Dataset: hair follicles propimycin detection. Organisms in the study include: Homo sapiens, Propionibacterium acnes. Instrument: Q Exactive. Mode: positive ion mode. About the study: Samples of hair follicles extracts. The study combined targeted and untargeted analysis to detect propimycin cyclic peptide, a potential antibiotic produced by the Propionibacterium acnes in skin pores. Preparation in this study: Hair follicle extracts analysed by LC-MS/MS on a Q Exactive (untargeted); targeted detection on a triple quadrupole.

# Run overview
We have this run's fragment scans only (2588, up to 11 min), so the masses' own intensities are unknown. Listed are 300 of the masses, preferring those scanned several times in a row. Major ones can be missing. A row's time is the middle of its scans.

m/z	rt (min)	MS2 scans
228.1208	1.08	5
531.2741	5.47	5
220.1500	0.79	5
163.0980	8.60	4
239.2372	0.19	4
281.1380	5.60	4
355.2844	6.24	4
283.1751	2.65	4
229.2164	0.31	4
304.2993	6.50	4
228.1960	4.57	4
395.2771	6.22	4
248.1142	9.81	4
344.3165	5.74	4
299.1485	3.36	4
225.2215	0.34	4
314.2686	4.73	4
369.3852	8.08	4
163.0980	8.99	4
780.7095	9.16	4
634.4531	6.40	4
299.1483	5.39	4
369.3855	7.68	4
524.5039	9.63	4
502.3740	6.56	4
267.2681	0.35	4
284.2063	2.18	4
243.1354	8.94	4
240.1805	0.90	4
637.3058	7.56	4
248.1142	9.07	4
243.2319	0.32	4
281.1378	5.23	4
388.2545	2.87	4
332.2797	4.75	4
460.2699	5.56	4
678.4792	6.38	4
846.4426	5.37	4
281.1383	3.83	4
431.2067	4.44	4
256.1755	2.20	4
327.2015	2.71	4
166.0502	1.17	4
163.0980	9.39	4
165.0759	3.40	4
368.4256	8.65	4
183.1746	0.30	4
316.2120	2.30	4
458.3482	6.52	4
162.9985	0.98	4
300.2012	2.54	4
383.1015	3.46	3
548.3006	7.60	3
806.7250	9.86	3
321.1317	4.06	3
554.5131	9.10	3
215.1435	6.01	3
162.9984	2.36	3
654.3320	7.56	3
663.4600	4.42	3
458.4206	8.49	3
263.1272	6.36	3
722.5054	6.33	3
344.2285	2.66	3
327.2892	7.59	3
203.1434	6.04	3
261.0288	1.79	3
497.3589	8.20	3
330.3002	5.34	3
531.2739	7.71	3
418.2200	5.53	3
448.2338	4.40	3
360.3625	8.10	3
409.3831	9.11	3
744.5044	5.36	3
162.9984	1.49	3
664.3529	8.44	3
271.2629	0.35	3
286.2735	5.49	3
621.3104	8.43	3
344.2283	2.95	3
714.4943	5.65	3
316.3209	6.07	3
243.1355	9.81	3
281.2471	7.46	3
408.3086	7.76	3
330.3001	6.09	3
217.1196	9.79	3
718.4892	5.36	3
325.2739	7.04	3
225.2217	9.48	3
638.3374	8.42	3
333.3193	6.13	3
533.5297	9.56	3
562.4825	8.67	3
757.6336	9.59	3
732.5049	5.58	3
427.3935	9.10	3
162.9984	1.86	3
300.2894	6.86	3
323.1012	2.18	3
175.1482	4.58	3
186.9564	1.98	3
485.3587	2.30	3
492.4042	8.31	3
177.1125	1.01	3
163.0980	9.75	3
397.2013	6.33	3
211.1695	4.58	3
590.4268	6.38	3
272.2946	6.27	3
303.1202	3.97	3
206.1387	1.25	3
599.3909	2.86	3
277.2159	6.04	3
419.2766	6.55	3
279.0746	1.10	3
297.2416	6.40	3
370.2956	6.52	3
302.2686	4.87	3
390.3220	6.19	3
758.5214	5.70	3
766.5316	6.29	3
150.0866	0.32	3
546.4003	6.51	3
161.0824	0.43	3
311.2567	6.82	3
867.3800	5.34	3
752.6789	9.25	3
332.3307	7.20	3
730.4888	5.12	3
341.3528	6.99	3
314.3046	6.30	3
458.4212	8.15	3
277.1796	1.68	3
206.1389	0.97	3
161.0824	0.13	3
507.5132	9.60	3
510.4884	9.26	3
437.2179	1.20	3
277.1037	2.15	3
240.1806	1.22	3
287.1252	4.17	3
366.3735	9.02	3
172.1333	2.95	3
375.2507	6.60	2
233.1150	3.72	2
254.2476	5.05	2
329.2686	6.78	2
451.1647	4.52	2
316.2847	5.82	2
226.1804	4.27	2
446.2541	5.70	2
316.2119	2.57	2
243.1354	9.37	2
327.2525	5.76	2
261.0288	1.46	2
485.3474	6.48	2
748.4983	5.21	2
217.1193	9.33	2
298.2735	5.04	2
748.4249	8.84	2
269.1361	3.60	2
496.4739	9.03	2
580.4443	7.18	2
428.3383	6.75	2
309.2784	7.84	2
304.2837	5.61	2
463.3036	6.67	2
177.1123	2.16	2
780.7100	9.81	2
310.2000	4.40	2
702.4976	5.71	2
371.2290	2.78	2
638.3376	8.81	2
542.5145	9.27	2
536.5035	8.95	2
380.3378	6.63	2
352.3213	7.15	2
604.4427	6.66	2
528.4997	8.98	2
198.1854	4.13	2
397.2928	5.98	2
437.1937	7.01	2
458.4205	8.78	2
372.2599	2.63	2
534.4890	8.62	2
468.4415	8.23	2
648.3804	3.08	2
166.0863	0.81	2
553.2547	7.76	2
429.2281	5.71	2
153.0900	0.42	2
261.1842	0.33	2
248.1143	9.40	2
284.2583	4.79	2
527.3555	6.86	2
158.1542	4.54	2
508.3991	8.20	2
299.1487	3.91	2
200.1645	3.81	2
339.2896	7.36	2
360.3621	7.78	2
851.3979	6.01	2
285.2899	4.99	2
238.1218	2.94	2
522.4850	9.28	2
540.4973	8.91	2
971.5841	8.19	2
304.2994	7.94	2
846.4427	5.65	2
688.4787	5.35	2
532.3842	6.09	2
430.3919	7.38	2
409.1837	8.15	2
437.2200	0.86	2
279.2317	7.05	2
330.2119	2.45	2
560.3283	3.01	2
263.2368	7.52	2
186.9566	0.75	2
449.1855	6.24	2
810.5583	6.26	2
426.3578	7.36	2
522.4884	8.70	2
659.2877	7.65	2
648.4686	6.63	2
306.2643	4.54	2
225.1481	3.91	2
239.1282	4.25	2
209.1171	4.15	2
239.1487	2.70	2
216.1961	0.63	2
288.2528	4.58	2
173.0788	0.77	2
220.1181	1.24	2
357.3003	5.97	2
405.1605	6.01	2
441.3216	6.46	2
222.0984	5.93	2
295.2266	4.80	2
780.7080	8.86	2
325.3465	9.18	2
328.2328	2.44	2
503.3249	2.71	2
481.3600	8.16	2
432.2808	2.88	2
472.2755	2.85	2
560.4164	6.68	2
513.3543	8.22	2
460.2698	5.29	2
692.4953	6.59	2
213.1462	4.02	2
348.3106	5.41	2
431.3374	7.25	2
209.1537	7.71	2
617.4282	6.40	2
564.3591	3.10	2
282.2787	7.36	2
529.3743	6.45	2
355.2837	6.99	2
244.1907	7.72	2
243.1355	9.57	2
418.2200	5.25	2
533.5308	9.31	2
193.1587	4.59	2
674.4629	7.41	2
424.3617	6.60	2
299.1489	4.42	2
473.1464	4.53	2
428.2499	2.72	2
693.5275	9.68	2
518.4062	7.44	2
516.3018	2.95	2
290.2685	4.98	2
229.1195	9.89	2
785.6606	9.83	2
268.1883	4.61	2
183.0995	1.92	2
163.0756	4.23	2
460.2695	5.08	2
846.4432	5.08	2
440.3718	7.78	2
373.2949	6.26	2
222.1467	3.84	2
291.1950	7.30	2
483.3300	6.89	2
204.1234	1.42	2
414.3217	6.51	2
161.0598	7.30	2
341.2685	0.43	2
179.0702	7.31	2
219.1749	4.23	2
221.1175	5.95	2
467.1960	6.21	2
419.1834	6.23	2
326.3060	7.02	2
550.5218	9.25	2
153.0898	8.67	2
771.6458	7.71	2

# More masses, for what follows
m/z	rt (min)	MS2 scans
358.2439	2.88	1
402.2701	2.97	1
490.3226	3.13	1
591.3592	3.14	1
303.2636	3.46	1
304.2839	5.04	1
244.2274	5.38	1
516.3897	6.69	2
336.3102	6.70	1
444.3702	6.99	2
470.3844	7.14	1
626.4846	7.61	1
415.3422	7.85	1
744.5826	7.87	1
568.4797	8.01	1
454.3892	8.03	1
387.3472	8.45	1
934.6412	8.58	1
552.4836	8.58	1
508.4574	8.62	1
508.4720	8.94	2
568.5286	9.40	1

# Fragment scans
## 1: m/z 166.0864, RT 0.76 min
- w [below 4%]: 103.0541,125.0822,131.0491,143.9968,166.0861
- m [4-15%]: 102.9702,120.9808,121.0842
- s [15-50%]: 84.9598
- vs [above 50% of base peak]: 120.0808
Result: [M+H]+ of C9H11NO2, probably Phenylalanine, NC(Cc1ccccc1)C(=O)O. (p = 0.83).
Peaks:
120.0808: C8H10N+ phenylalanine immonium
166.0861: C9H12NO2+ precursor
Possible structures for C9H11NO2 [M+H]+ (probability):
Phenylalanine, NC(Cc1ccccc1)C(=O)O (0.83)
something else (0.17)

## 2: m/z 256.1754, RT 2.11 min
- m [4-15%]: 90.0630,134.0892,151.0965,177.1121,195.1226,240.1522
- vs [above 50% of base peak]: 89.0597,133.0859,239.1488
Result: [M+NH4]+ of C10H22O6, probably pentaethylene glycol, OCCOCCOCCOCCOCCO. (p = 0.80). Likely class: Organooxygen compounds.
Peaks:
89.0597: C4H9O2+ (*CCOCCO)
133.0859: C6H13O3+ (*CCOCCOCCO)
151.0965: C6H15O4+ (*OCCOCCOCCO)
177.1121: C8H17O4+ (*CCOCCOCCOCCO)
195.1226: C8H19O5+ (*OCCOCCOCCOCCO)
239.1488: C10H23O6+ loss of NH3
Possible structures for C10H22O6 [M+NH4]+ (probability):
pentaethylene glycol, OCCOCCOCCOCCOCCO (0.80)
something else (0.20)

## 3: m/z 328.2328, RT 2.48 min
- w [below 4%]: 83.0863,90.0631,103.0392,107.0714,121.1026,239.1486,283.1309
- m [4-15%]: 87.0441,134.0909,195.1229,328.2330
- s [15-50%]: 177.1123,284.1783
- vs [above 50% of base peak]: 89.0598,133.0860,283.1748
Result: [M+NH4]+ of C14H30O7; best candidate, uncertain: CCOCCOCCOCCOCCOCCOCCO. (p = 0.62). Likely class: Organooxygen compounds.
Peaks:
87.0441: C4H7O2+
89.0598: C4H9O2+
133.0860: C6H13O3+
177.1123: C8H17O4+
195.1229: C8H19O5+
283.1748: C12H27O7+ loss of C2H7N
328.2330: C14H34NO7+ precursor
Possible structures for C14H30O7 [M+NH4]+ (probability):
CCOCCOCCOCCOCCOCCOCCO (0.62)
something else (0.38)

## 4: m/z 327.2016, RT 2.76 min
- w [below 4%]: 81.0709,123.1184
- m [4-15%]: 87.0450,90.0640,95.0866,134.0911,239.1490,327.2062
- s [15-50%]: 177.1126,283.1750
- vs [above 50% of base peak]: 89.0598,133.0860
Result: heptaethylene glycol, OCCOCCOCCOCCOCCOCCOCCO; C14H30O8, [M+H]+. No standard was run. (p = 0.96). Likely class: Organooxygen compounds.
Peaks:
87.0450: C4H7O2+
89.0598: C4H9O2+ (*CCOCCO)
133.0860: C6H13O3+ (*CCOCCOCCO)
177.1126: C8H17O4+ (*CCOCCOCCOCCO)
239.1490: C10H23O6+ (*OCCOCCOCCOCCOCCO)
283.1750: C12H27O7+ loss of C2H4O
Possible structures for C14H30O8 [M+H]+ (probability):
heptaethylene glycol, OCCOCCOCCOCCOCCOCCOCCO (0.96)
something else (0.04)

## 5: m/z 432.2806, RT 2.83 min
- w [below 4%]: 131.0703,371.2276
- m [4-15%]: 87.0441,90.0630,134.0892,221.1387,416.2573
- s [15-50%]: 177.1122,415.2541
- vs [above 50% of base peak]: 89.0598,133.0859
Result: [M+NH4]+ of C18H38O10, probably Nonaethylene glycol, OCCOCCOCCOCCOCCOCCOCCOCCOCCO. (p = 0.88). Likely class: Organooxygen compounds.
Peaks:
87.0441: C4H7O2+
89.0598: C4H9O2+ (*CCOCCO)
133.0859: C6H13O3+ (*CCOCCOCCO)
177.1122: C8H17O4+ (*CCOCCOCCOCCO)
221.1387: C10H21O5+ (*CCOCCOCCOCCOCCO)
415.2541: C18H39O10+ loss of NH3
Possible structures for C18H38O10 [M+NH4]+ (probability):
Nonaethylene glycol, OCCOCCOCCOCCOCCOCCOCCOCCOCCO (0.88)
something else (0.12)

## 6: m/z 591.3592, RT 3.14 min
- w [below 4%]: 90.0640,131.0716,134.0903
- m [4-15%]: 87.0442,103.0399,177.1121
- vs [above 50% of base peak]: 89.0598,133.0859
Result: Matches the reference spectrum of HO-PEG13-OH. Formula C26H54O14, ion [M+H]+, structure OCCOCCOCCOCCOCCOCCOCCOCCOCCOCCOCCOCCOCCO.
Peaks:
87.0442: C4H7O2+
89.0598: C4H9O2+ (*CCOCCO)
133.0859: C6H13O3+ (*CCOCCOCCO)
177.1121: C8H17O4+ (*CCOCCOCCOCCO)

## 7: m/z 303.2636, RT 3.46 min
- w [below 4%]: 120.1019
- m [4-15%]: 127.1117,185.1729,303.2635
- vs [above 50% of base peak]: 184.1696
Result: [M]+ of C16H35N2O3; best candidate, uncertain: CCCCCCCC(=O)NCCC[N+](C)(C)CC(O)CO. (p = 0.51).
Peaks:
127.1117: C8H15O+
184.1696: C11H22NO+
303.2635: C16H35N2O3+ precursor
Possible structures for C16H35N2O3 [M]+ (probability):
CCCCCCCC(=O)NCCC[N+](C)(C)CC(O)CO (0.51)
something else (0.49)

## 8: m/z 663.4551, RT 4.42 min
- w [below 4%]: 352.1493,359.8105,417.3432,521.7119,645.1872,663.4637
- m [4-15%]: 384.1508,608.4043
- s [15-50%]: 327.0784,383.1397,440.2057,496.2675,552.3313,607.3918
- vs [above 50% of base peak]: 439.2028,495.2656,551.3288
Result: Neutral formula C42H63O4P ([M+H]+); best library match Tris(2,4-di-tert-butylphenyl)phosphate, SMILES CC(C)(C)c1ccc(OP(=O)(Oc2ccc(C(C)(C)C)cc2C(C)(C)C)Oc2ccc(C(C)(C)C)cc2C(C)(C)C)c(C(C)(C)C)c1. Stereochemistry is not determined.
Peaks:
327.0784: C18H16O4P+
383.1397: C22H24O4P+
439.2028: C26H32O4P+
495.2656: C30H40O4P+
551.3288: C34H48O4P+
607.3918: C38H56O4P+ loss of C4H8

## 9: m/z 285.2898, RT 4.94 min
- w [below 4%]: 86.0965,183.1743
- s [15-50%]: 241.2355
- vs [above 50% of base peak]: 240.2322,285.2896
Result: [M+H]+ of C17H36N2O; probably N-[3-(Dimethylamino)propyl]dodecanamide, CCCCCCCCCCCC(=O)NCCCN(C)C or a near isomer. (p = 0.90).
Peaks:
240.2322: C15H30NO+ loss of C2H7N
285.2896: C17H37N2O+ precursor

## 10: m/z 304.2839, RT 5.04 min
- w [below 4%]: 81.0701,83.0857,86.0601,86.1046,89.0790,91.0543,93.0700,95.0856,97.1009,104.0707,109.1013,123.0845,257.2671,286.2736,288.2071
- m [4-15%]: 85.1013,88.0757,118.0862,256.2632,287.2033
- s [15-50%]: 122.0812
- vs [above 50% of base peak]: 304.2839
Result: [M+H]+ of C17H37NO3; a weak lead is N,N-bis(2-hydroxyethyl)tridecan-1-amine oxide, CCCCCCCCCCCCC[N+]([O-])(CCO)CCO or something close to it. This scan alone may not settle the call. (p = 0.56).
Peaks:
85.1013: C6H13+
86.0601: C4H8NO+
88.0757: C4H10NO+
118.0862: C5H12NO2+
122.0812: C4H12NO3+
256.2632: C16H34NO+ loss of CH4O2
304.2839: C17H38NO3+ precursor

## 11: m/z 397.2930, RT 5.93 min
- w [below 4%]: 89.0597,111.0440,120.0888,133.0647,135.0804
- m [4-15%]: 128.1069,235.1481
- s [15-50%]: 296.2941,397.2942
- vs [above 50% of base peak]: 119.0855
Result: Likely the lipid MG 18:0;O (C21H42O5, [M+Na]+). Another ion of the same compound would help confirm this. (p = 0.81).
Peaks:
119.0855: C9H11+
397.2942: C21H42NaO5+ precursor

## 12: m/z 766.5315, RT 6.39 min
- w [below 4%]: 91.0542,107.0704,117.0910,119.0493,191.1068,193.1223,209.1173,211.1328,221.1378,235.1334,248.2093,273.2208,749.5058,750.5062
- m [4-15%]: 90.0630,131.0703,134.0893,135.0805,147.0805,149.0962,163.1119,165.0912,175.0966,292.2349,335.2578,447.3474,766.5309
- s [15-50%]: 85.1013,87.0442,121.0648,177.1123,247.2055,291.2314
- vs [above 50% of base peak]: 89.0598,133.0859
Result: [M+NH4]+ of C39H72O13; a weak lead is CCCCCCCCCc1ccc(OCCOCCOCCOCCOCCOCCOCCOCCOCCOCCOCCOCCO)cc1 or something close to it. (p = 0.52).
Peaks:
85.1013: C6H13+
87.0442: C4H7O2+
89.0598: C4H9O2+
121.0648: C8H9O+
131.0703: C6H11O3+
133.0859: C6H13O3+
135.0805: C9H11O+
147.0805: C10H11O+
149.0962: C10H13O+
163.1119: C11H15O+
165.0912: C10H13O2+
175.0966: C8H15O4+
177.1123: C8H17O4+
247.2055: C17H27O+
291.2314: C19H31O2+
335.2578: C21H35O3+
766.5309: C39H76NO13+ precursor
Possible structures for C39H72O13 [M+NH4]+ (probability):
CCCCCCCCCc1ccc(OCCOCCOCCOCCOCCOCCOCCOCCOCCOCCOCCOCCO)cc1 (0.33)
CCCCCCC(C)(C)c1ccc(OCCOCCOCCOCCOCCOCCOCCOCCOCCOCCOCCOCCO)cc1 (0.04)
something else (0.63)

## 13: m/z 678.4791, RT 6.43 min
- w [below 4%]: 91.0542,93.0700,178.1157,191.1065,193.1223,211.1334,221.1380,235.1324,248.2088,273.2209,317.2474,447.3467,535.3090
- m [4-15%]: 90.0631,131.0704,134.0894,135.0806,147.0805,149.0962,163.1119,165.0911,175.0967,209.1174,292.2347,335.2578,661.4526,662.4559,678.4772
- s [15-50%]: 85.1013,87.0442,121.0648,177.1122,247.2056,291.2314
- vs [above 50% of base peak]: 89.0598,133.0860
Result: [M+NH4]+ of C35H64O11; a weak lead is CCCCCCCCCc1ccc(OCCOCCOCCOCCOCCOCCOCCOCCOCCOCCO)cc1 or something close to it. (p = 0.52).
Peaks:
85.1013: C6H13+
87.0442: C4H7O2+
89.0598: C4H9O2+
121.0648: C8H9O+
131.0704: C6H11O3+
133.0860: C6H13O3+
135.0806: C9H11O+
147.0805: C10H11O+
149.0962: C10H13O+
163.1119: C11H15O+
165.0911: C10H13O2+
175.0967: C8H15O4+
177.1122: C8H17O4+
209.1174: C12H17O3+
247.2056: C17H27O+
291.2314: C19H31O2+
335.2578: C21H35O3+
661.4526: C35H65O11+ loss of NH3
678.4772: C35H68NO11+ precursor
Possible structures for C35H64O11 [M+NH4]+ (probability):
CCCCCCCCCc1ccc(OCCOCCOCCOCCOCCOCCOCCOCCOCCOCCO)cc1 (0.18)
CCCCCCC(C)(C)c1ccc(OCCOCCOCCOCCOCCOCCOCCOCCOCCOCCO)cc1 (0.14)
CC(C)CC(C)CC(C)c1ccc(OCCOCCOCCOCCOCCOCCOCCOCCOCCOCCO)cc1 (0.06)
something else (0.62)

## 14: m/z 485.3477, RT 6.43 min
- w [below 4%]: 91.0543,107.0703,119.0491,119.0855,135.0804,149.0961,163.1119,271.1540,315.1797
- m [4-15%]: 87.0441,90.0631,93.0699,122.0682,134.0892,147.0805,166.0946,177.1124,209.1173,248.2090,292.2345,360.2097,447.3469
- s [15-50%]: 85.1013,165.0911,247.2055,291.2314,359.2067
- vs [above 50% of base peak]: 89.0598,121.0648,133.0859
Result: [M+H]+ of C27H48O7; a weak lead is CCCCCCCCCc1ccc(OCCOCCOCCOCCOCCOCCO)cc1 or something close to it. (p = 0.51).
Peaks:
85.1013: C6H13+
87.0441: C4H7O2+
93.0699: C7H9+
121.0648: C8H9O+
147.0805: C10H11O+
165.0911: C10H13O2+
209.1173: C12H17O3+
247.2055: C17H27O+
291.2314: C19H31O2+
359.2067: C18H31O7+
Possible structures for C27H48O7 [M+H]+ (probability):
CCCCCCCCCc1ccc(OCCOCCOCCOCCOCCOCCO)cc1 (0.12)
CCCCCCC(C)(C)c1ccc(OCCOCCOCCOCCOCCOCCO)cc1 (0.12)
something else (0.76)

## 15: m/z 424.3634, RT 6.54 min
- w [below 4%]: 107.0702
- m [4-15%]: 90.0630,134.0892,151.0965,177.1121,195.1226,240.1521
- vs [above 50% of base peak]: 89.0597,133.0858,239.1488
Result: [M+NH4]+ of C22H46O6; probably Laureth-5, CCCCCCCCCCCCOCCOCCOCCOCCOCCO or a near isomer. (p = 0.78). Likely class: Organooxygen compounds.
Peaks:
151.0965: C6H15O4+
195.1226: C8H19O5+
239.1488: C10H23O6+
Possible structures for C22H46O6 [M+NH4]+ (probability):
Laureth-5, CCCCCCCCCCCCOCCOCCOCCOCCOCCO (0.49)
CCCCCCCCCCC(C)OCCOCCOCCOCCOCCO (0.17)
CCCCCCCCCC(CC)OCCOCCOCCOCCOCCO (0.09)
CCCCCCCC(CCCC)OCCOCCOCCOCCOCCO (0.04)
something else (0.21)

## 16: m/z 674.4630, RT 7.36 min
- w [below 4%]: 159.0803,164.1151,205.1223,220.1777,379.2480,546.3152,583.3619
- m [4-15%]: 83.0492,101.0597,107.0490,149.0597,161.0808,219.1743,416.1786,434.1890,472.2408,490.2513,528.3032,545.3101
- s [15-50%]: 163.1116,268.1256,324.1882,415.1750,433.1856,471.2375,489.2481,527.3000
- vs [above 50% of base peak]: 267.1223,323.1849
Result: [M+NH4]+ of C39H60O8, probably CC(C)(C)c1cc(CCC(=O)OCC(CO)(CO)COC(=O)CCc2cc(C(C)(C)C)c(O)c(C(C)(C)C)c2)cc(C(C)(C)C)c1O. (p = 0.76). Likely class: Benzene and substituted derivatives.
Peaks:
83.0492: C5H7O+
101.0597: C5H9O2+
107.0490: C7H7O+ hydroxybenzyl
149.0597: C9H9O2+
161.0808: C7H13O4+
163.1116: C11H15O+
219.1743: C15H23O+ (*Cc1cc(C(C)(C)C)c(O)c(C(C)(C)C)c1)
267.1223: C14H19O5+
323.1849: C18H27O5+
433.1856: C23H29O8+
489.2481: C27H37O8+
545.3101: C31H45O8+
Possible structures for C39H60O8 [M+NH4]+ (probability):
CC(C)(C)c1cc(CCC(=O)OCC(CO)(CO)COC(=O)CCc2cc(C(C)(C)C)c(O)c(C(C)(C)C)c2)cc(C(C)(C)C)c1O (0.76)
something else (0.24)

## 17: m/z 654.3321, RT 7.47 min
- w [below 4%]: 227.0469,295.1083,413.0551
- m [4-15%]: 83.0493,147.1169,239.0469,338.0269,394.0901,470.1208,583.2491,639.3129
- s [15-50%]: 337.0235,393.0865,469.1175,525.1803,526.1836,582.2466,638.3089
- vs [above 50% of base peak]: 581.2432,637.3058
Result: [M+NH4]+ of C33H50O8P2; best candidate, uncertain: CC(C)(C)c1ccc(OP2(=O)OCC3(CO2)COP(=O)(Oc2ccc(C(C)(C)C)cc2C(C)(C)C)OC3)c(C(C)(C)C)c1. (p = 0.64).
Peaks:
83.0493: C5H7O+
147.1169: C11H15+
239.0469: C11H12O4P+
337.0235: C11H15O8P2+
393.0865: C15H23O8P2+
469.1175: C21H27O8P2+
525.1803: C25H35O8P2+
581.2432: C29H43O8P2+ loss of C4H11N
637.3058: C33H51O8P2+ loss of NH3
Possible structures for C33H50O8P2 [M+NH4]+ (probability):
CC(C)(C)c1ccc(OP2(=O)OCC3(CO2)COP(=O)(Oc2ccc(C(C)(C)C)cc2C(C)(C)C)OC3)c(C(C)(C)C)c1 (0.64)
something else (0.36)

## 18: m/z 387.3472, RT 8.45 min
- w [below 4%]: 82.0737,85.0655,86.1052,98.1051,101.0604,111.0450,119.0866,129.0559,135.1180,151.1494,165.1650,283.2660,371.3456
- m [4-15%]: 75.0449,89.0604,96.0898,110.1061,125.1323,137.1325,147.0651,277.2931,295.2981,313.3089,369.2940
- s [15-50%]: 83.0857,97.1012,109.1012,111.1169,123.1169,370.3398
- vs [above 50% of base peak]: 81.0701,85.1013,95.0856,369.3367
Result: A weak lead: MG 20:0, C23H46O4, [M+H]+. (p = 0.61).
Peaks:
75.0449: C3H7O2+
81.0701: C6H9+
83.0857: C6H11+
85.1013: C6H13+
95.0856: C7H11+
97.1012: C7H13+
109.1012: C8H13+
111.1169: C8H15+
125.1323: C9H17+
137.1325: C10H17+
147.0651: C6H11O4+
313.3089: C20H41O2+ loss of C3H6O2
369.3367: C23H45O3+ loss of H2O

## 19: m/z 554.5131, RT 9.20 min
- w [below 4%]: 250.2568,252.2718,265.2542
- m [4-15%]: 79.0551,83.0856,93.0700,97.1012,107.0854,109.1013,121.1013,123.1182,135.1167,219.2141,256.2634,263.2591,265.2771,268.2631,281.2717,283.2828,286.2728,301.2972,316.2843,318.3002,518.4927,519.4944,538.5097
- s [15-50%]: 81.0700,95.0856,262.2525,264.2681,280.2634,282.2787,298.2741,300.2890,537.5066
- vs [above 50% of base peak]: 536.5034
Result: Lipid Cer 34:1;O3 (C34H67NO4, [M+H]+); chains and positions are not fixed. (p = 0.91).
Peaks:
79.0551: C6H7+
81.0700: C6H9+
83.0856: C6H11+
93.0700: C7H9+
95.0856: C7H11+
97.1012: C7H13+
107.0854: C8H11+
109.1013: C8H13+
256.2634: C16H34NO+
262.2525: C18H32N+
264.2681: C18H34N+
268.2631: C17H34NO+
280.2634: C18H34NO+
282.2787: C18H36NO+
286.2728: C17H36NO2+
298.2741: C18H36NO2+
300.2890: C18H38NO2+
316.2843: C18H38NO3+
318.3002: C18H40NO3+
518.4927: C34H64NO2+ loss of 2 H2O
536.5034: C34H66NO3+ loss of H2O

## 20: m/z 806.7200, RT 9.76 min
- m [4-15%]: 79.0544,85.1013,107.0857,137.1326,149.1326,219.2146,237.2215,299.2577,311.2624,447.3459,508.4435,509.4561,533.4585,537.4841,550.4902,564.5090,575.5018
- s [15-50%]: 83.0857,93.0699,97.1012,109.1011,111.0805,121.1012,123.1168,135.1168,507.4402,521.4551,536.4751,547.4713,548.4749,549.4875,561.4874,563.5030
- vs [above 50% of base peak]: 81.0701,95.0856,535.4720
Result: triacylglycerol; TG 47:2; C50H92O6; [M+NH4]+.
Peaks:
79.0544: C6H7+
81.0701: C6H9+
83.0857: C6H11+
85.1013: C6H13+
93.0699: C7H9+
95.0856: C7H11+
97.1012: C7H13+
107.0857: C8H11+
109.1011: C8H13+
111.0805: C7H11O+
137.1326: C10H17+
149.1326: C11H17+
237.2215: C16H29O+
299.2577: C18H35O3+
507.4402: C32H59O4+
509.4561: C32H61O4+
521.4551: C33H61O4+
533.4585: C34H61O4+
535.4720: C34H63O4+
547.4713: C35H63O4+
549.4875: C35H65O4+
561.4874: C36H65O4+
563.5030: C36H67O4+
575.5018: C37H67O4+

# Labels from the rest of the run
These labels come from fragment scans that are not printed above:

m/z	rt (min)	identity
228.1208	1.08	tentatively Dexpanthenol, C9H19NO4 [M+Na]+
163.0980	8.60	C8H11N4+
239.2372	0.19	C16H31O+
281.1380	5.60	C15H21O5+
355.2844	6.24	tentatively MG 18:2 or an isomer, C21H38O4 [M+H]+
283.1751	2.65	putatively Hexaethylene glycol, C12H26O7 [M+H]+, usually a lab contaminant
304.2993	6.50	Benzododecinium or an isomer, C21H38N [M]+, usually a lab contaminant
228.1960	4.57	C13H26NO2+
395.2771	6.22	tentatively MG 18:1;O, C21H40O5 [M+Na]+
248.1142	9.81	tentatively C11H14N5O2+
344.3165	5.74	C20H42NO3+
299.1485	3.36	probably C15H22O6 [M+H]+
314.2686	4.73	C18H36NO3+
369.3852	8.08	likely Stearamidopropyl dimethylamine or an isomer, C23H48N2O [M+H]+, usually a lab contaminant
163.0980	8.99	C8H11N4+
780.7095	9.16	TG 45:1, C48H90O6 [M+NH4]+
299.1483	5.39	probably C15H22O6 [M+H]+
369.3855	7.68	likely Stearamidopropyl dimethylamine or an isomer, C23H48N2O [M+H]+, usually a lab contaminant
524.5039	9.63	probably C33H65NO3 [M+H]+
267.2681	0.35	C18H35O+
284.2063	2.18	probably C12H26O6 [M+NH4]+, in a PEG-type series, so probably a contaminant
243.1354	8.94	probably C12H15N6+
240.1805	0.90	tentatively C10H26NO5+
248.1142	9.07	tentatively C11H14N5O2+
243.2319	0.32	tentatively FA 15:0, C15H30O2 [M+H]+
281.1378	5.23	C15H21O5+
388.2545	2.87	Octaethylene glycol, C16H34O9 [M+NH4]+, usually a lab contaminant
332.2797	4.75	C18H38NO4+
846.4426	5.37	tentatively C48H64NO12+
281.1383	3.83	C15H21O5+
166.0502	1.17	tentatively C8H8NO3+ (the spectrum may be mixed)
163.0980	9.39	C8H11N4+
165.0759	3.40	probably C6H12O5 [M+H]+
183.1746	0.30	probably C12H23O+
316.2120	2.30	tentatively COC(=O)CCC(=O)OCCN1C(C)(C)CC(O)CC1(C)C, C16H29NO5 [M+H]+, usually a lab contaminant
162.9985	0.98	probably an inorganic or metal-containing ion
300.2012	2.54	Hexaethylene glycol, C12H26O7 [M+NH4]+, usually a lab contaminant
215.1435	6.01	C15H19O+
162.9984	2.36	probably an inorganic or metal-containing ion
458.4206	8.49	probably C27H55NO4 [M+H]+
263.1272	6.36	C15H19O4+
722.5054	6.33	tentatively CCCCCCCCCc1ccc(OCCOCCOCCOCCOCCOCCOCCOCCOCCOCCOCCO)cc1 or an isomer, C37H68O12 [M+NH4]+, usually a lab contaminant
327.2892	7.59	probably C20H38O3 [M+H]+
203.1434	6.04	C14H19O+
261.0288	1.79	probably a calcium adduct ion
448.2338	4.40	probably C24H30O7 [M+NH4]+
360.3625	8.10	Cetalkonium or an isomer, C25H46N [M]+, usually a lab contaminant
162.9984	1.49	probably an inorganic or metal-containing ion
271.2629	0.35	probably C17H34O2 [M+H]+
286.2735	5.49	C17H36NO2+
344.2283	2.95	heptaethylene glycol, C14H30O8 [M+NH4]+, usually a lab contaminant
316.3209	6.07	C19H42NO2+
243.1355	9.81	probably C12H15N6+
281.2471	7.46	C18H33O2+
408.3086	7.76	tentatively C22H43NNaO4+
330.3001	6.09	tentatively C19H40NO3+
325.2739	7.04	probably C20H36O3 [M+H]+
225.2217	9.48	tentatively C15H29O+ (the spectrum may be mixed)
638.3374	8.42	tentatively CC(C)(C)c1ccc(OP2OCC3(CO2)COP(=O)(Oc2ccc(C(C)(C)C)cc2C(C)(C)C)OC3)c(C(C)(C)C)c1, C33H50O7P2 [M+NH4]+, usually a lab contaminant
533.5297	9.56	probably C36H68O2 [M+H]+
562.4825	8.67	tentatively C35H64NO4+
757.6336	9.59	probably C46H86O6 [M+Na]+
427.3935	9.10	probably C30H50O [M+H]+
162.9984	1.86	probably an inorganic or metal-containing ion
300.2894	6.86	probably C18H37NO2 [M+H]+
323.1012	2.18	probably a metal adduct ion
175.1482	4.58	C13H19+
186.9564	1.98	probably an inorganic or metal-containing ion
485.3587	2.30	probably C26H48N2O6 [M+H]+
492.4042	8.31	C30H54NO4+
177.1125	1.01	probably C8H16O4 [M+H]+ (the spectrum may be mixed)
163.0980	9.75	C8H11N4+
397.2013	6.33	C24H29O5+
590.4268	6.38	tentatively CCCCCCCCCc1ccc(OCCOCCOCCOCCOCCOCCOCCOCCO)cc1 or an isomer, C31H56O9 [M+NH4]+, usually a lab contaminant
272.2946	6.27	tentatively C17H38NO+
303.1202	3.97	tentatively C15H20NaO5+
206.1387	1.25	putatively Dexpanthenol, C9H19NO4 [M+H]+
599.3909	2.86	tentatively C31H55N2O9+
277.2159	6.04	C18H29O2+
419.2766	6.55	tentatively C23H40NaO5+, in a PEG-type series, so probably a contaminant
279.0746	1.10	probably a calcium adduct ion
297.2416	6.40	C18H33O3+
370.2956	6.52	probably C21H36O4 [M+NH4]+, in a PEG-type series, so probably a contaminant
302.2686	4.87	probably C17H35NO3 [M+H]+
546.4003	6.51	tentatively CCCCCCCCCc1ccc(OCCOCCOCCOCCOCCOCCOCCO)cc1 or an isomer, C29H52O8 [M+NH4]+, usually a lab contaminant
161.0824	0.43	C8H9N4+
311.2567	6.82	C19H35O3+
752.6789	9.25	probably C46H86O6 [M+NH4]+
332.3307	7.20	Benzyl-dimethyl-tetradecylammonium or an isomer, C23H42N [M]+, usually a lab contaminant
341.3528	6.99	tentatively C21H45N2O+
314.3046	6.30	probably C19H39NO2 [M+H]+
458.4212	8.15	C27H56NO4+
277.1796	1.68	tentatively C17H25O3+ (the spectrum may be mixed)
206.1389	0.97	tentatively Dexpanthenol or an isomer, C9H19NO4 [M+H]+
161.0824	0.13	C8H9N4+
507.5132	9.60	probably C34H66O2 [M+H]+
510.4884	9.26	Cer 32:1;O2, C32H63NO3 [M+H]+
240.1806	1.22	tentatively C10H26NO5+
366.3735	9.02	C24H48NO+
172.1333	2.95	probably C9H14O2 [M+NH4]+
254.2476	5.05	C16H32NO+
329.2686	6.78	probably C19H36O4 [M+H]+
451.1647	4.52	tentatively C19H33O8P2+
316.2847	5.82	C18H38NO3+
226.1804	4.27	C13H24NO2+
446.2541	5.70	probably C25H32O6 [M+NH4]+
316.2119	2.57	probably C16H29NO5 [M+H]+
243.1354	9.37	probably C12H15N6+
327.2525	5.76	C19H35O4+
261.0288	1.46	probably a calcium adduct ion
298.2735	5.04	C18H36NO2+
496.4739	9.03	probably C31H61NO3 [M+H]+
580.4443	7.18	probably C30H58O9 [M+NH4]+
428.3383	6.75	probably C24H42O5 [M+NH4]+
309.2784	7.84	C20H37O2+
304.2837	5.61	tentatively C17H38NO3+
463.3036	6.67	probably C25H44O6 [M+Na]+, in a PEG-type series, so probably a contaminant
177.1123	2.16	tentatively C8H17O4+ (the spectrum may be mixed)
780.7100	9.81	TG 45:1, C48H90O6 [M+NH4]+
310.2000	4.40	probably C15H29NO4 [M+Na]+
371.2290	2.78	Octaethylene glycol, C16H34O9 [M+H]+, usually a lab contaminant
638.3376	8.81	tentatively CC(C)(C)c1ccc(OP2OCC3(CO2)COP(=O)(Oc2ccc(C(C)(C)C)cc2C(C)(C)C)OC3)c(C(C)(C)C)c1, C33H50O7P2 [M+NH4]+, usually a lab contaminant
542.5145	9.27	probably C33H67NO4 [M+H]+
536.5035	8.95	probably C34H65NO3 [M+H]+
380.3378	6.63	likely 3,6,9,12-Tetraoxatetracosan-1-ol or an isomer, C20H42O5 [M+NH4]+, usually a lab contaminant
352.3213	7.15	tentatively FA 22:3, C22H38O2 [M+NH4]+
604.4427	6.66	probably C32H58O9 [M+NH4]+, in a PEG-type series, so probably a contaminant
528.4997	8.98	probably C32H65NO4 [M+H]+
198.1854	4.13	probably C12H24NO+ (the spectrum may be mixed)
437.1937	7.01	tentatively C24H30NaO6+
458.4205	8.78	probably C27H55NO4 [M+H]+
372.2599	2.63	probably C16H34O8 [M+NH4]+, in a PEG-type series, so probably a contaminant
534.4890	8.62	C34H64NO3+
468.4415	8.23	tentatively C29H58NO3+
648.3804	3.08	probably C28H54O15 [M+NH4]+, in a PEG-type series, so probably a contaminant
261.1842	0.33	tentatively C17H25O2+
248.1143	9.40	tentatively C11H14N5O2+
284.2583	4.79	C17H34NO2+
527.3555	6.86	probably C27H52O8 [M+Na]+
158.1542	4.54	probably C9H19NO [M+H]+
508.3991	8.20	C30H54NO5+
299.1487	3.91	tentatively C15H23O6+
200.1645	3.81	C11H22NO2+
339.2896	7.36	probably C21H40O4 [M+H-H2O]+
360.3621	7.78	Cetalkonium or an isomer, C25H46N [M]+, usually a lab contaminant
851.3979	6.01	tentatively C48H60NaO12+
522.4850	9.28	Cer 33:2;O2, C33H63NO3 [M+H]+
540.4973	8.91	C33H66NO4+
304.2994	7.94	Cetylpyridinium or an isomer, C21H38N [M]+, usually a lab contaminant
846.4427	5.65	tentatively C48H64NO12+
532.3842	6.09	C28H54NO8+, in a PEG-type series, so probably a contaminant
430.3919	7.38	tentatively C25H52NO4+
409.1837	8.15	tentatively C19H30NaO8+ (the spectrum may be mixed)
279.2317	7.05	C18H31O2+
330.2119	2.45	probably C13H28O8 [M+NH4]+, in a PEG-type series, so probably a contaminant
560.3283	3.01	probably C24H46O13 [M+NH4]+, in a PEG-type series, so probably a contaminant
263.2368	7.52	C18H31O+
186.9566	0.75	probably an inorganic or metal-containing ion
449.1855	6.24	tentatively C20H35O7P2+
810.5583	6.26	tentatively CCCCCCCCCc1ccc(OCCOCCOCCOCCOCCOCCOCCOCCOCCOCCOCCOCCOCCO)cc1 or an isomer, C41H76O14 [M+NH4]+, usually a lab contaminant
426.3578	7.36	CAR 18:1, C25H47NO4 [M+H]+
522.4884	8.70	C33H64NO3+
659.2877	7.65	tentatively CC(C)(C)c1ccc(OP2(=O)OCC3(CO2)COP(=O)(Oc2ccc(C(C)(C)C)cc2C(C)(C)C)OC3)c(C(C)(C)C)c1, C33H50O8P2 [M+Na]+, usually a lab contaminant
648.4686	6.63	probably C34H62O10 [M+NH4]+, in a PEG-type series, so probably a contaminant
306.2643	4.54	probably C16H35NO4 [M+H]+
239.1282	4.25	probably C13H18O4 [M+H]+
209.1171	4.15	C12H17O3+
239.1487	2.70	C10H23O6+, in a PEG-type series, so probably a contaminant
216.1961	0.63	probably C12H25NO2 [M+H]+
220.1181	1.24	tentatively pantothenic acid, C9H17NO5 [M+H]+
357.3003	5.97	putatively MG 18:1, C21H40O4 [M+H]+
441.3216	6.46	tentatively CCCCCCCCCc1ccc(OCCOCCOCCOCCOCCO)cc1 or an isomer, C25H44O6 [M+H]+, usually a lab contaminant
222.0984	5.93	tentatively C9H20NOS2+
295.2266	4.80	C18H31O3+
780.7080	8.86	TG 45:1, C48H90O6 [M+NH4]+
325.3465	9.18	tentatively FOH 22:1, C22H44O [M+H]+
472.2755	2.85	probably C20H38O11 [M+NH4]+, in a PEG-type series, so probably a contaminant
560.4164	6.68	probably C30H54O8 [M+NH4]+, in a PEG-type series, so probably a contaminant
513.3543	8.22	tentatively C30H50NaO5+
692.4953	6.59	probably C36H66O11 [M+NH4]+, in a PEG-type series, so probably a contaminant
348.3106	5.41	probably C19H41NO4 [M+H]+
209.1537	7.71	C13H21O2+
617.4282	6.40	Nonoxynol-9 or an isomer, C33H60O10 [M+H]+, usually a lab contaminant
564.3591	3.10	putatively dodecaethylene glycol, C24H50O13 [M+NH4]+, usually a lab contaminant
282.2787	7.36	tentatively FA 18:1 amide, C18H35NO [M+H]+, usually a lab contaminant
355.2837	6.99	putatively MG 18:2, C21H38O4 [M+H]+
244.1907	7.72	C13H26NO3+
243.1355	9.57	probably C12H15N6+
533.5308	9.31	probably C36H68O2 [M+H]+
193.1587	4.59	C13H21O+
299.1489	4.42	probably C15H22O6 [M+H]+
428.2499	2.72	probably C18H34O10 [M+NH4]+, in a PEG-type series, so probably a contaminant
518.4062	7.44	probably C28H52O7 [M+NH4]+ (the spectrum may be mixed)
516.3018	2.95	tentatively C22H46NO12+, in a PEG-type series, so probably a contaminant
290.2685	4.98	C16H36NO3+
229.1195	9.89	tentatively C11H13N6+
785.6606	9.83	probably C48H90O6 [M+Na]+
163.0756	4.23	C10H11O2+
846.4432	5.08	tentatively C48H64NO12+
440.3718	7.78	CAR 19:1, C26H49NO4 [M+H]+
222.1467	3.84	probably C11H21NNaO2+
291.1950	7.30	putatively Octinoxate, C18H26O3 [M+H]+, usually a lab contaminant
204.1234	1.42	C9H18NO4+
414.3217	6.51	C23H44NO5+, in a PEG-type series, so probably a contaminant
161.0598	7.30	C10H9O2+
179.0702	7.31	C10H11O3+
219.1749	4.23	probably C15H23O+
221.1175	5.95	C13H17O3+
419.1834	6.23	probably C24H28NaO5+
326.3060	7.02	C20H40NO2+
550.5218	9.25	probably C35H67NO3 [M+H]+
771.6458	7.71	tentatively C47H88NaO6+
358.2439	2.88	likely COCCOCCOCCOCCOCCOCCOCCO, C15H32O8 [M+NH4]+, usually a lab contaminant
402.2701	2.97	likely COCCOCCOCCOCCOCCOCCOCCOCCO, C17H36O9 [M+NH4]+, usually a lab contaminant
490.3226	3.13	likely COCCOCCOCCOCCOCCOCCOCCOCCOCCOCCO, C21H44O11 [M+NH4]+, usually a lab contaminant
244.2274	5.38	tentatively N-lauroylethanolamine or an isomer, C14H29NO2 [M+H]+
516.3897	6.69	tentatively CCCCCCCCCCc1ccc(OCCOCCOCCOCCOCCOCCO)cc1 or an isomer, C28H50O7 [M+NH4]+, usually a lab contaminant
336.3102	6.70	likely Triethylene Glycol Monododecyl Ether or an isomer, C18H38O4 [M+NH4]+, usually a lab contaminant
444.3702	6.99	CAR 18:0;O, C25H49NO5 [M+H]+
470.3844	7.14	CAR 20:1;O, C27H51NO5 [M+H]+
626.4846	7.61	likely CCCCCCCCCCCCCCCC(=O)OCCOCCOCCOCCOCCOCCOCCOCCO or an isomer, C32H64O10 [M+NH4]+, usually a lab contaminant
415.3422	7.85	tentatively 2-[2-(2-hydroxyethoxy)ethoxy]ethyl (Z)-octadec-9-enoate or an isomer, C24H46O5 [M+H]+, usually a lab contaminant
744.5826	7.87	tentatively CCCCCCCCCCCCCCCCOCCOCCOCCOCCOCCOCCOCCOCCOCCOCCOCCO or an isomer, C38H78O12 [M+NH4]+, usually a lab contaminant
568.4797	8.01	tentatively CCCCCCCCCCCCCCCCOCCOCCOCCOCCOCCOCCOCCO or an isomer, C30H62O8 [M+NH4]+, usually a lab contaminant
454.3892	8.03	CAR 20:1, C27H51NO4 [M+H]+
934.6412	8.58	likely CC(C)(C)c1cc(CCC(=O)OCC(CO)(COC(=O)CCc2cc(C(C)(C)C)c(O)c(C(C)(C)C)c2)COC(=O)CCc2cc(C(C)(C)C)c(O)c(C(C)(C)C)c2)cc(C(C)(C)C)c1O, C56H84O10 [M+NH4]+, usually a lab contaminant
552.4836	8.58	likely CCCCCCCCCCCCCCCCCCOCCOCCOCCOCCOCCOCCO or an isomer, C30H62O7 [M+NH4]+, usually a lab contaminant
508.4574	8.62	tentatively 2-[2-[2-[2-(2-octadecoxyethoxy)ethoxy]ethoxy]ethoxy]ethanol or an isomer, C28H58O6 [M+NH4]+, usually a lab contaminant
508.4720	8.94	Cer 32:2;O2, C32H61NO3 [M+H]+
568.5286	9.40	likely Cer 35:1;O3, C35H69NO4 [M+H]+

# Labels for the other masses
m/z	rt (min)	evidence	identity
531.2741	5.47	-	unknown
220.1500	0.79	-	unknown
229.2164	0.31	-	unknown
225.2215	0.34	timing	probably [M+H-H2O]+ of the molecule that gives 243.2319 (tentatively FA 15:0)
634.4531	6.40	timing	probably [M+NH4]+ of the molecule that gives 617.4282 (Nonoxynol-9 or an isomer), usually a lab contaminant
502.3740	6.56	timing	probably [M+NH4]+ of the molecule that gives 485.3474 (tentatively CCCCCCCCCc1ccc(OCCOCCOCCOCCOCCOCCO)cc1 or an isomer), usually a lab contaminant
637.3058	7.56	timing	probably [M+H]+ of the molecule that gives 654.3320 (C33H50O8P2), usually a lab contaminant
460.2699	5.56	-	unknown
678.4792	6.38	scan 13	tentatively CCCCCCCCCc1ccc(OCCOCCOCCOCCOCCOCCOCCOCCOCCOCCO)cc1 or an isomer, C35H64O11 [M+NH4]+, usually a lab contaminant
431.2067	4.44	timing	probably [M+H]+ of the molecule that gives 448.2338 (C24H30O7)
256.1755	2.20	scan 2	likely pentaethylene glycol, C10H22O6 [M+NH4]+, usually a lab contaminant
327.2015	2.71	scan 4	heptaethylene glycol, C14H30O8 [M+H]+, usually a lab contaminant
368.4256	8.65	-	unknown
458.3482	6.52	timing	probably [M+NH4]+ of the molecule that gives 441.3216 (tentatively CCCCCCCCCc1ccc(OCCOCCOCCOCCOCCO)cc1 or an isomer), usually a lab contaminant
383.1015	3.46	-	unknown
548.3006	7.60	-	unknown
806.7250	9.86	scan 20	TG 47:2, C50H92O6 [M+NH4]+
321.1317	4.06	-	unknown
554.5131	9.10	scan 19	Cer 34:1;O3, C34H67NO4 [M+H]+
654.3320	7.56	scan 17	tentatively CC(C)(C)c1ccc(OP2(=O)OCC3(CO2)COP(=O)(Oc2ccc(C(C)(C)C)cc2C(C)(C)C)OC3)c(C(C)(C)C)c1, C33H50O8P2 [M+NH4]+, usually a lab contaminant
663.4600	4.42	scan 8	putatively Tris(2,4-di-tert-butylphenyl)phosphate, C42H63O4P [M+H]+, usually a lab contaminant
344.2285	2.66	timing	probably [M+NH4]+ of the molecule that gives 327.2015 (heptaethylene glycol), usually a lab contaminant
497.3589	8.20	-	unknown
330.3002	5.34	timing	probably [M+H-H2O]+ of the molecule that gives 348.3106 (C19H41NO4)
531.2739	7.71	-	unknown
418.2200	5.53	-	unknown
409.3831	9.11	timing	probably [M+H-H2O]+ of the molecule that gives 427.3935 (C30H50O)
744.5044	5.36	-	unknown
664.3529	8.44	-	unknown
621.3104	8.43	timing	probably [M+H]+ of the molecule that gives 638.3374 (C33H50O7P2), usually a lab contaminant
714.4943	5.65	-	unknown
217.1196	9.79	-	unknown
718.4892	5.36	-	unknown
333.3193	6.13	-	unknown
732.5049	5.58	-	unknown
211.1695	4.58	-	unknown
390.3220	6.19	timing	probably [M+NH4]+ of the molecule that gives 395.2771 (tentatively MG 18:1;O)
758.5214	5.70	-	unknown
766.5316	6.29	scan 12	tentatively CCCCCCCCCc1ccc(OCCOCCOCCOCCOCCOCCOCCOCCOCCOCCOCCOCCO)cc1 or an isomer, C39H72O13 [M+NH4]+, usually a lab contaminant
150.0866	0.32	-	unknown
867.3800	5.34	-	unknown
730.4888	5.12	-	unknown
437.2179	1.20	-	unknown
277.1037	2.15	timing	probably [M+K]+ of the molecule that gives 256.1755 (likely pentaethylene glycol), usually a lab contaminant
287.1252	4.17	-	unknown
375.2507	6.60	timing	probably [M+Na]+ of the molecule that gives 370.2956 (C21H36O4), in a PEG-type series, so probably a contaminant
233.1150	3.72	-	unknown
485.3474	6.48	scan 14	tentatively CCCCCCCCCc1ccc(OCCOCCOCCOCCOCCOCCO)cc1 or an isomer, C27H48O7 [M+H]+, usually a lab contaminant
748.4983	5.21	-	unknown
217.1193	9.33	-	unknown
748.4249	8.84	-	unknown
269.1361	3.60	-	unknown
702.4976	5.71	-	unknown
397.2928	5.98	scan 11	likely MG 18:0;O, C21H42O5 [M+Na]+
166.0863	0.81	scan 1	likely Phenylalanine, C9H11NO2 [M+H]+
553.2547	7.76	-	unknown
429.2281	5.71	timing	probably [M+H]+ of the molecule that gives 446.2541 (C25H32O6)
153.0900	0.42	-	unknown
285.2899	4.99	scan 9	likely N-[3-(Dimethylamino)propyl]dodecanamide or an isomer, C17H36N2O [M+H]+, usually a lab contaminant
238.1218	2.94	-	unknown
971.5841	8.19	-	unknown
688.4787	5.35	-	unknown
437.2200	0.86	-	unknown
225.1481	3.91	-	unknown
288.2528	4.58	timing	probably [M+H-H2O]+ of the molecule that gives 306.2643 (C16H35NO4)
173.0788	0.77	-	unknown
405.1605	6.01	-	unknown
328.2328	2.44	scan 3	tentatively CCOCCOCCOCCOCCOCCOCCO, C14H30O7 [M+NH4]+, usually a lab contaminant
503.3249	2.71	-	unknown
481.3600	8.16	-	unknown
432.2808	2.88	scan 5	likely Nonaethylene glycol, C18H38O10 [M+NH4]+, usually a lab contaminant
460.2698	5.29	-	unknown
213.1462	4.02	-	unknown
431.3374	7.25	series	likely a PEG-type polymer or detergent, one of a series 44.026 Da apart in neutral mass
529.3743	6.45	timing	probably [M+H]+ of the molecule that gives 546.4003 (tentatively CCCCCCCCCc1ccc(OCCOCCOCCOCCOCCOCCOCCO)cc1 or an isomer), usually a lab contaminant
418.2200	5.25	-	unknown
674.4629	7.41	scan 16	likely CC(C)(C)c1cc(CCC(=O)OCC(CO)(CO)COC(=O)CCc2cc(C(C)(C)C)c(O)c(C(C)(C)C)c2)cc(C(C)(C)C)c1O, C39H60O8 [M+NH4]+, usually a lab contaminant
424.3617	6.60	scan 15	likely Laureth-5 or an isomer, C22H46O6 [M+NH4]+, usually a lab contaminant
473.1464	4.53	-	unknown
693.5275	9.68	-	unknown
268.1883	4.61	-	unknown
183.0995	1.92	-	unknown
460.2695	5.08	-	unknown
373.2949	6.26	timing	probably [M+H]+ of the molecule that gives 395.2771 (tentatively MG 18:1;O)
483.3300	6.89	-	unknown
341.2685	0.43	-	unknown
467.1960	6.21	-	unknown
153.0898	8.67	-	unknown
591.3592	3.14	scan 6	putatively HO-PEG13-OH, C26H54O14 [M+H]+, usually a lab contaminant
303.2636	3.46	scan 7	tentatively CCCCCCCC(=O)NCCC[N+](C)(C)CC(O)CO, C16H35N2O3 [M]+
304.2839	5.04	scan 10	tentatively N,N-bis(2-hydroxyethyl)tridecan-1-amine oxide or an isomer, C17H37NO3 [M+H]+, usually a lab contaminant
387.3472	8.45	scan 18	tentatively MG 20:0, C23H46O4 [M+H]+

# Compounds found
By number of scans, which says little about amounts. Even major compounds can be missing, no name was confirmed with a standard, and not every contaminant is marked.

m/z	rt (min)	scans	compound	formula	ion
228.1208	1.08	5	tentatively Dexpanthenol	C9H19NO4	[M+Na]+
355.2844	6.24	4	tentatively MG 18:2 or an isomer	C21H38O4	[M+H]+
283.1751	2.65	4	putatively Hexaethylene glycol, usually a lab contaminant	C12H26O7	[M+H]+
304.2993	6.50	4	Benzododecinium or an isomer, usually a lab contaminant	C21H38N	[M]+
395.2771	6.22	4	tentatively MG 18:1;O	C21H40O5	[M+Na]+
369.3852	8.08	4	likely Stearamidopropyl dimethylamine or an isomer, usually a lab contaminant	C23H48N2O	[M+H]+
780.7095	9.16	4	TG 45:1	C48H90O6	[M+NH4]+
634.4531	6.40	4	Nonoxynol-9 or an isomer, usually a lab contaminant	C33H60O10	probably [M+NH4]+
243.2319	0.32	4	tentatively FA 15:0	C15H30O2	[M+H]+
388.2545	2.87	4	Octaethylene glycol, usually a lab contaminant	C16H34O9	[M+NH4]+
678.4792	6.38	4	tentatively CCCCCCCCCc1ccc(OCCOCCOCCOCCOCCOCCOCCOCCOCCOCCO)cc1 or an isomer, usually a lab contaminant	C35H64O11	[M+NH4]+
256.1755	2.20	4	likely pentaethylene glycol, usually a lab contaminant	C10H22O6	[M+NH4]+
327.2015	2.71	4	heptaethylene glycol, usually a lab contaminant	C14H30O8	[M+H]+
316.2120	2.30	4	tentatively COC(=O)CCC(=O)OCCN1C(C)(C)CC(O)CC1(C)C, usually a lab contaminant	C16H29NO5	[M+H]+
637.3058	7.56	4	tentatively CC(C)(C)c1ccc(OP2(=O)OCC3(CO2)COP(=O)(Oc2ccc(C(C)(C)C)cc2C(C)(C)C)OC3)c(C(C)(C)C)c1, usually a lab contaminant	C33H50O8P2	probably [M+H]+
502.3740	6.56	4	tentatively CCCCCCCCCc1ccc(OCCOCCOCCOCCOCCOCCO)cc1 or an isomer, usually a lab contaminant	C27H48O7	probably [M+NH4]+
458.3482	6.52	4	tentatively CCCCCCCCCc1ccc(OCCOCCOCCOCCOCCO)cc1 or an isomer, usually a lab contaminant	C25H44O6	probably [M+NH4]+
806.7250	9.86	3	TG 47:2	C50H92O6	[M+NH4]+
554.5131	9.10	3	Cer 34:1;O3	C34H67NO4	[M+H]+
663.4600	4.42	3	putatively Tris(2,4-di-tert-butylphenyl)phosphate, usually a lab contaminant	C42H63O4P	[M+H]+
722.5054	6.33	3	tentatively CCCCCCCCCc1ccc(OCCOCCOCCOCCOCCOCCOCCOCCOCCOCCOCCO)cc1 or an isomer, usually a lab contaminant	C37H68O12	[M+NH4]+
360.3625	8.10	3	Cetalkonium or an isomer, usually a lab contaminant	C25H46N	[M]+
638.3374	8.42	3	tentatively CC(C)(C)c1ccc(OP2OCC3(CO2)COP(=O)(Oc2ccc(C(C)(C)C)cc2C(C)(C)C)OC3)c(C(C)(C)C)c1, usually a lab contaminant	C33H50O7P2	[M+NH4]+
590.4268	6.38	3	tentatively CCCCCCCCCc1ccc(OCCOCCOCCOCCOCCOCCOCCOCCO)cc1 or an isomer, usually a lab contaminant	C31H56O9	[M+NH4]+
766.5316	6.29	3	tentatively CCCCCCCCCc1ccc(OCCOCCOCCOCCOCCOCCOCCOCCOCCOCCOCCOCCO)cc1 or an isomer, usually a lab contaminant	C39H72O13	[M+NH4]+
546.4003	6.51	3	tentatively CCCCCCCCCc1ccc(OCCOCCOCCOCCOCCOCCOCCO)cc1 or an isomer, usually a lab contaminant	C29H52O8	[M+NH4]+
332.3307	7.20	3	Benzyl-dimethyl-tetradecylammonium or an isomer, usually a lab contaminant	C23H42N	[M]+
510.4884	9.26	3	Cer 32:1;O2	C32H63NO3	[M+H]+
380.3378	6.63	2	likely 3,6,9,12-Tetraoxatetracosan-1-ol or an isomer, usually a lab contaminant	C20H42O5	[M+NH4]+
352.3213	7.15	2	tentatively FA 22:3	C22H38O2	[M+NH4]+
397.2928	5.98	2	likely MG 18:0;O	C21H42O5	[M+Na]+
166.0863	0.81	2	likely Phenylalanine	C9H11NO2	[M+H]+
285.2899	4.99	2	likely N-[3-(Dimethylamino)propyl]dodecanamide or an isomer, usually a lab contaminant	C17H36N2O	[M+H]+
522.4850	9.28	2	Cer 33:2;O2	C33H63NO3	[M+H]+
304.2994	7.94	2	Cetylpyridinium or an isomer, usually a lab contaminant	C21H38N	[M]+
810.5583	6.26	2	tentatively CCCCCCCCCc1ccc(OCCOCCOCCOCCOCCOCCOCCOCCOCCOCCOCCOCCOCCO)cc1 or an isomer, usually a lab contaminant	C41H76O14	[M+NH4]+
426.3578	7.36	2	CAR 18:1	C25H47NO4	[M+H]+
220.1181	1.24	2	tentatively pantothenic acid	C9H17NO5	[M+H]+
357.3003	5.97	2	putatively MG 18:1	C21H40O4	[M+H]+
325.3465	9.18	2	tentatively FOH 22:1	C22H44O	[M+H]+
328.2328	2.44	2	tentatively CCOCCOCCOCCOCCOCCOCCO, usually a lab contaminant	C14H30O7	[M+NH4]+
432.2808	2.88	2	likely Nonaethylene glycol, usually a lab contaminant	C18H38O10	[M+NH4]+
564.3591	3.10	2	putatively dodecaethylene glycol, usually a lab contaminant	C24H50O13	[M+NH4]+
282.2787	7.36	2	tentatively FA 18:1 amide, usually a lab contaminant	C18H35NO	[M+H]+
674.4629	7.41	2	likely CC(C)(C)c1cc(CCC(=O)OCC(CO)(CO)COC(=O)CCc2cc(C(C)(C)C)c(O)c(C(C)(C)C)c2)cc(C(C)(C)C)c1O, usually a lab contaminant	C39H60O8	[M+NH4]+
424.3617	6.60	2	likely Laureth-5 or an isomer, usually a lab contaminant	C22H46O6	[M+NH4]+
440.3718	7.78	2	CAR 19:1	C26H49NO4	[M+H]+
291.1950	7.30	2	putatively Octinoxate, usually a lab contaminant	C18H26O3	[M+H]+
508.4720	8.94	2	Cer 32:2;O2	C32H61NO3	[M+H]+
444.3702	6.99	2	CAR 18:0;O	C25H49NO5	[M+H]+
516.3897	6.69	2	tentatively CCCCCCCCCCc1ccc(OCCOCCOCCOCCOCCOCCO)cc1 or an isomer, usually a lab contaminant	C28H50O7	[M+NH4]+
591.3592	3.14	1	putatively HO-PEG13-OH, usually a lab contaminant	C26H54O14	[M+H]+
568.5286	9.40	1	likely Cer 35:1;O3	C35H69NO4	[M+H]+
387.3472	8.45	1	tentatively MG 20:0	C23H46O4	[M+H]+
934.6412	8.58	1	likely CC(C)(C)c1cc(CCC(=O)OCC(CO)(COC(=O)CCc2cc(C(C)(C)C)c(O)c(C(C)(C)C)c2)COC(=O)CCc2cc(C(C)(C)C)c(O)c(C(C)(C)C)c2)cc(C(C)(C)C)c1O, usually a lab contaminant	C56H84O10	[M+NH4]+
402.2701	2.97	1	likely COCCOCCOCCOCCOCCOCCOCCOCCO, usually a lab contaminant	C17H36O9	[M+NH4]+
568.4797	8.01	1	tentatively CCCCCCCCCCCCCCCCOCCOCCOCCOCCOCCOCCOCCO or an isomer, usually a lab contaminant	C30H62O8	[M+NH4]+
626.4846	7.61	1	likely CCCCCCCCCCCCCCCC(=O)OCCOCCOCCOCCOCCOCCOCCOCCO or an isomer, usually a lab contaminant	C32H64O10	[M+NH4]+
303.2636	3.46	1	tentatively CCCCCCCC(=O)NCCC[N+](C)(C)CC(O)CO	C16H35N2O3	[M]+
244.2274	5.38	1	tentatively N-lauroylethanolamine or an isomer	C14H29NO2	[M+H]+
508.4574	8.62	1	tentatively 2-[2-[2-[2-(2-octadecoxyethoxy)ethoxy]ethoxy]ethoxy]ethanol or an isomer, usually a lab contaminant	C28H58O6	[M+NH4]+
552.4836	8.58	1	likely CCCCCCCCCCCCCCCCCCOCCOCCOCCOCCOCCOCCO or an isomer, usually a lab contaminant	C30H62O7	[M+NH4]+
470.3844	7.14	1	CAR 20:1;O	C27H51NO5	[M+H]+
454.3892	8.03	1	CAR 20:1	C27H51NO4	[M+H]+
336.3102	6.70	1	likely Triethylene Glycol Monododecyl Ether or an isomer, usually a lab contaminant	C18H38O4	[M+NH4]+
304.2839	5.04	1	tentatively N,N-bis(2-hydroxyethyl)tridecan-1-amine oxide or an isomer, usually a lab contaminant	C17H37NO3	[M+H]+
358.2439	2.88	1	likely COCCOCCOCCOCCOCCOCCOCCO, usually a lab contaminant	C15H32O8	[M+NH4]+
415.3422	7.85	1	tentatively 2-[2-(2-hydroxyethoxy)ethoxy]ethyl (Z)-octadec-9-enoate or an isomer, usually a lab contaminant	C24H46O5	[M+H]+
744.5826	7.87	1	tentatively CCCCCCCCCCCCCCCCOCCOCCOCCOCCOCCOCCOCCOCCOCCOCCOCCO or an isomer, usually a lab contaminant	C38H78O12	[M+NH4]+
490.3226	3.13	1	likely COCCOCCOCCOCCOCCOCCOCCOCCOCCOCCO, usually a lab contaminant	C21H44O11	[M+NH4]+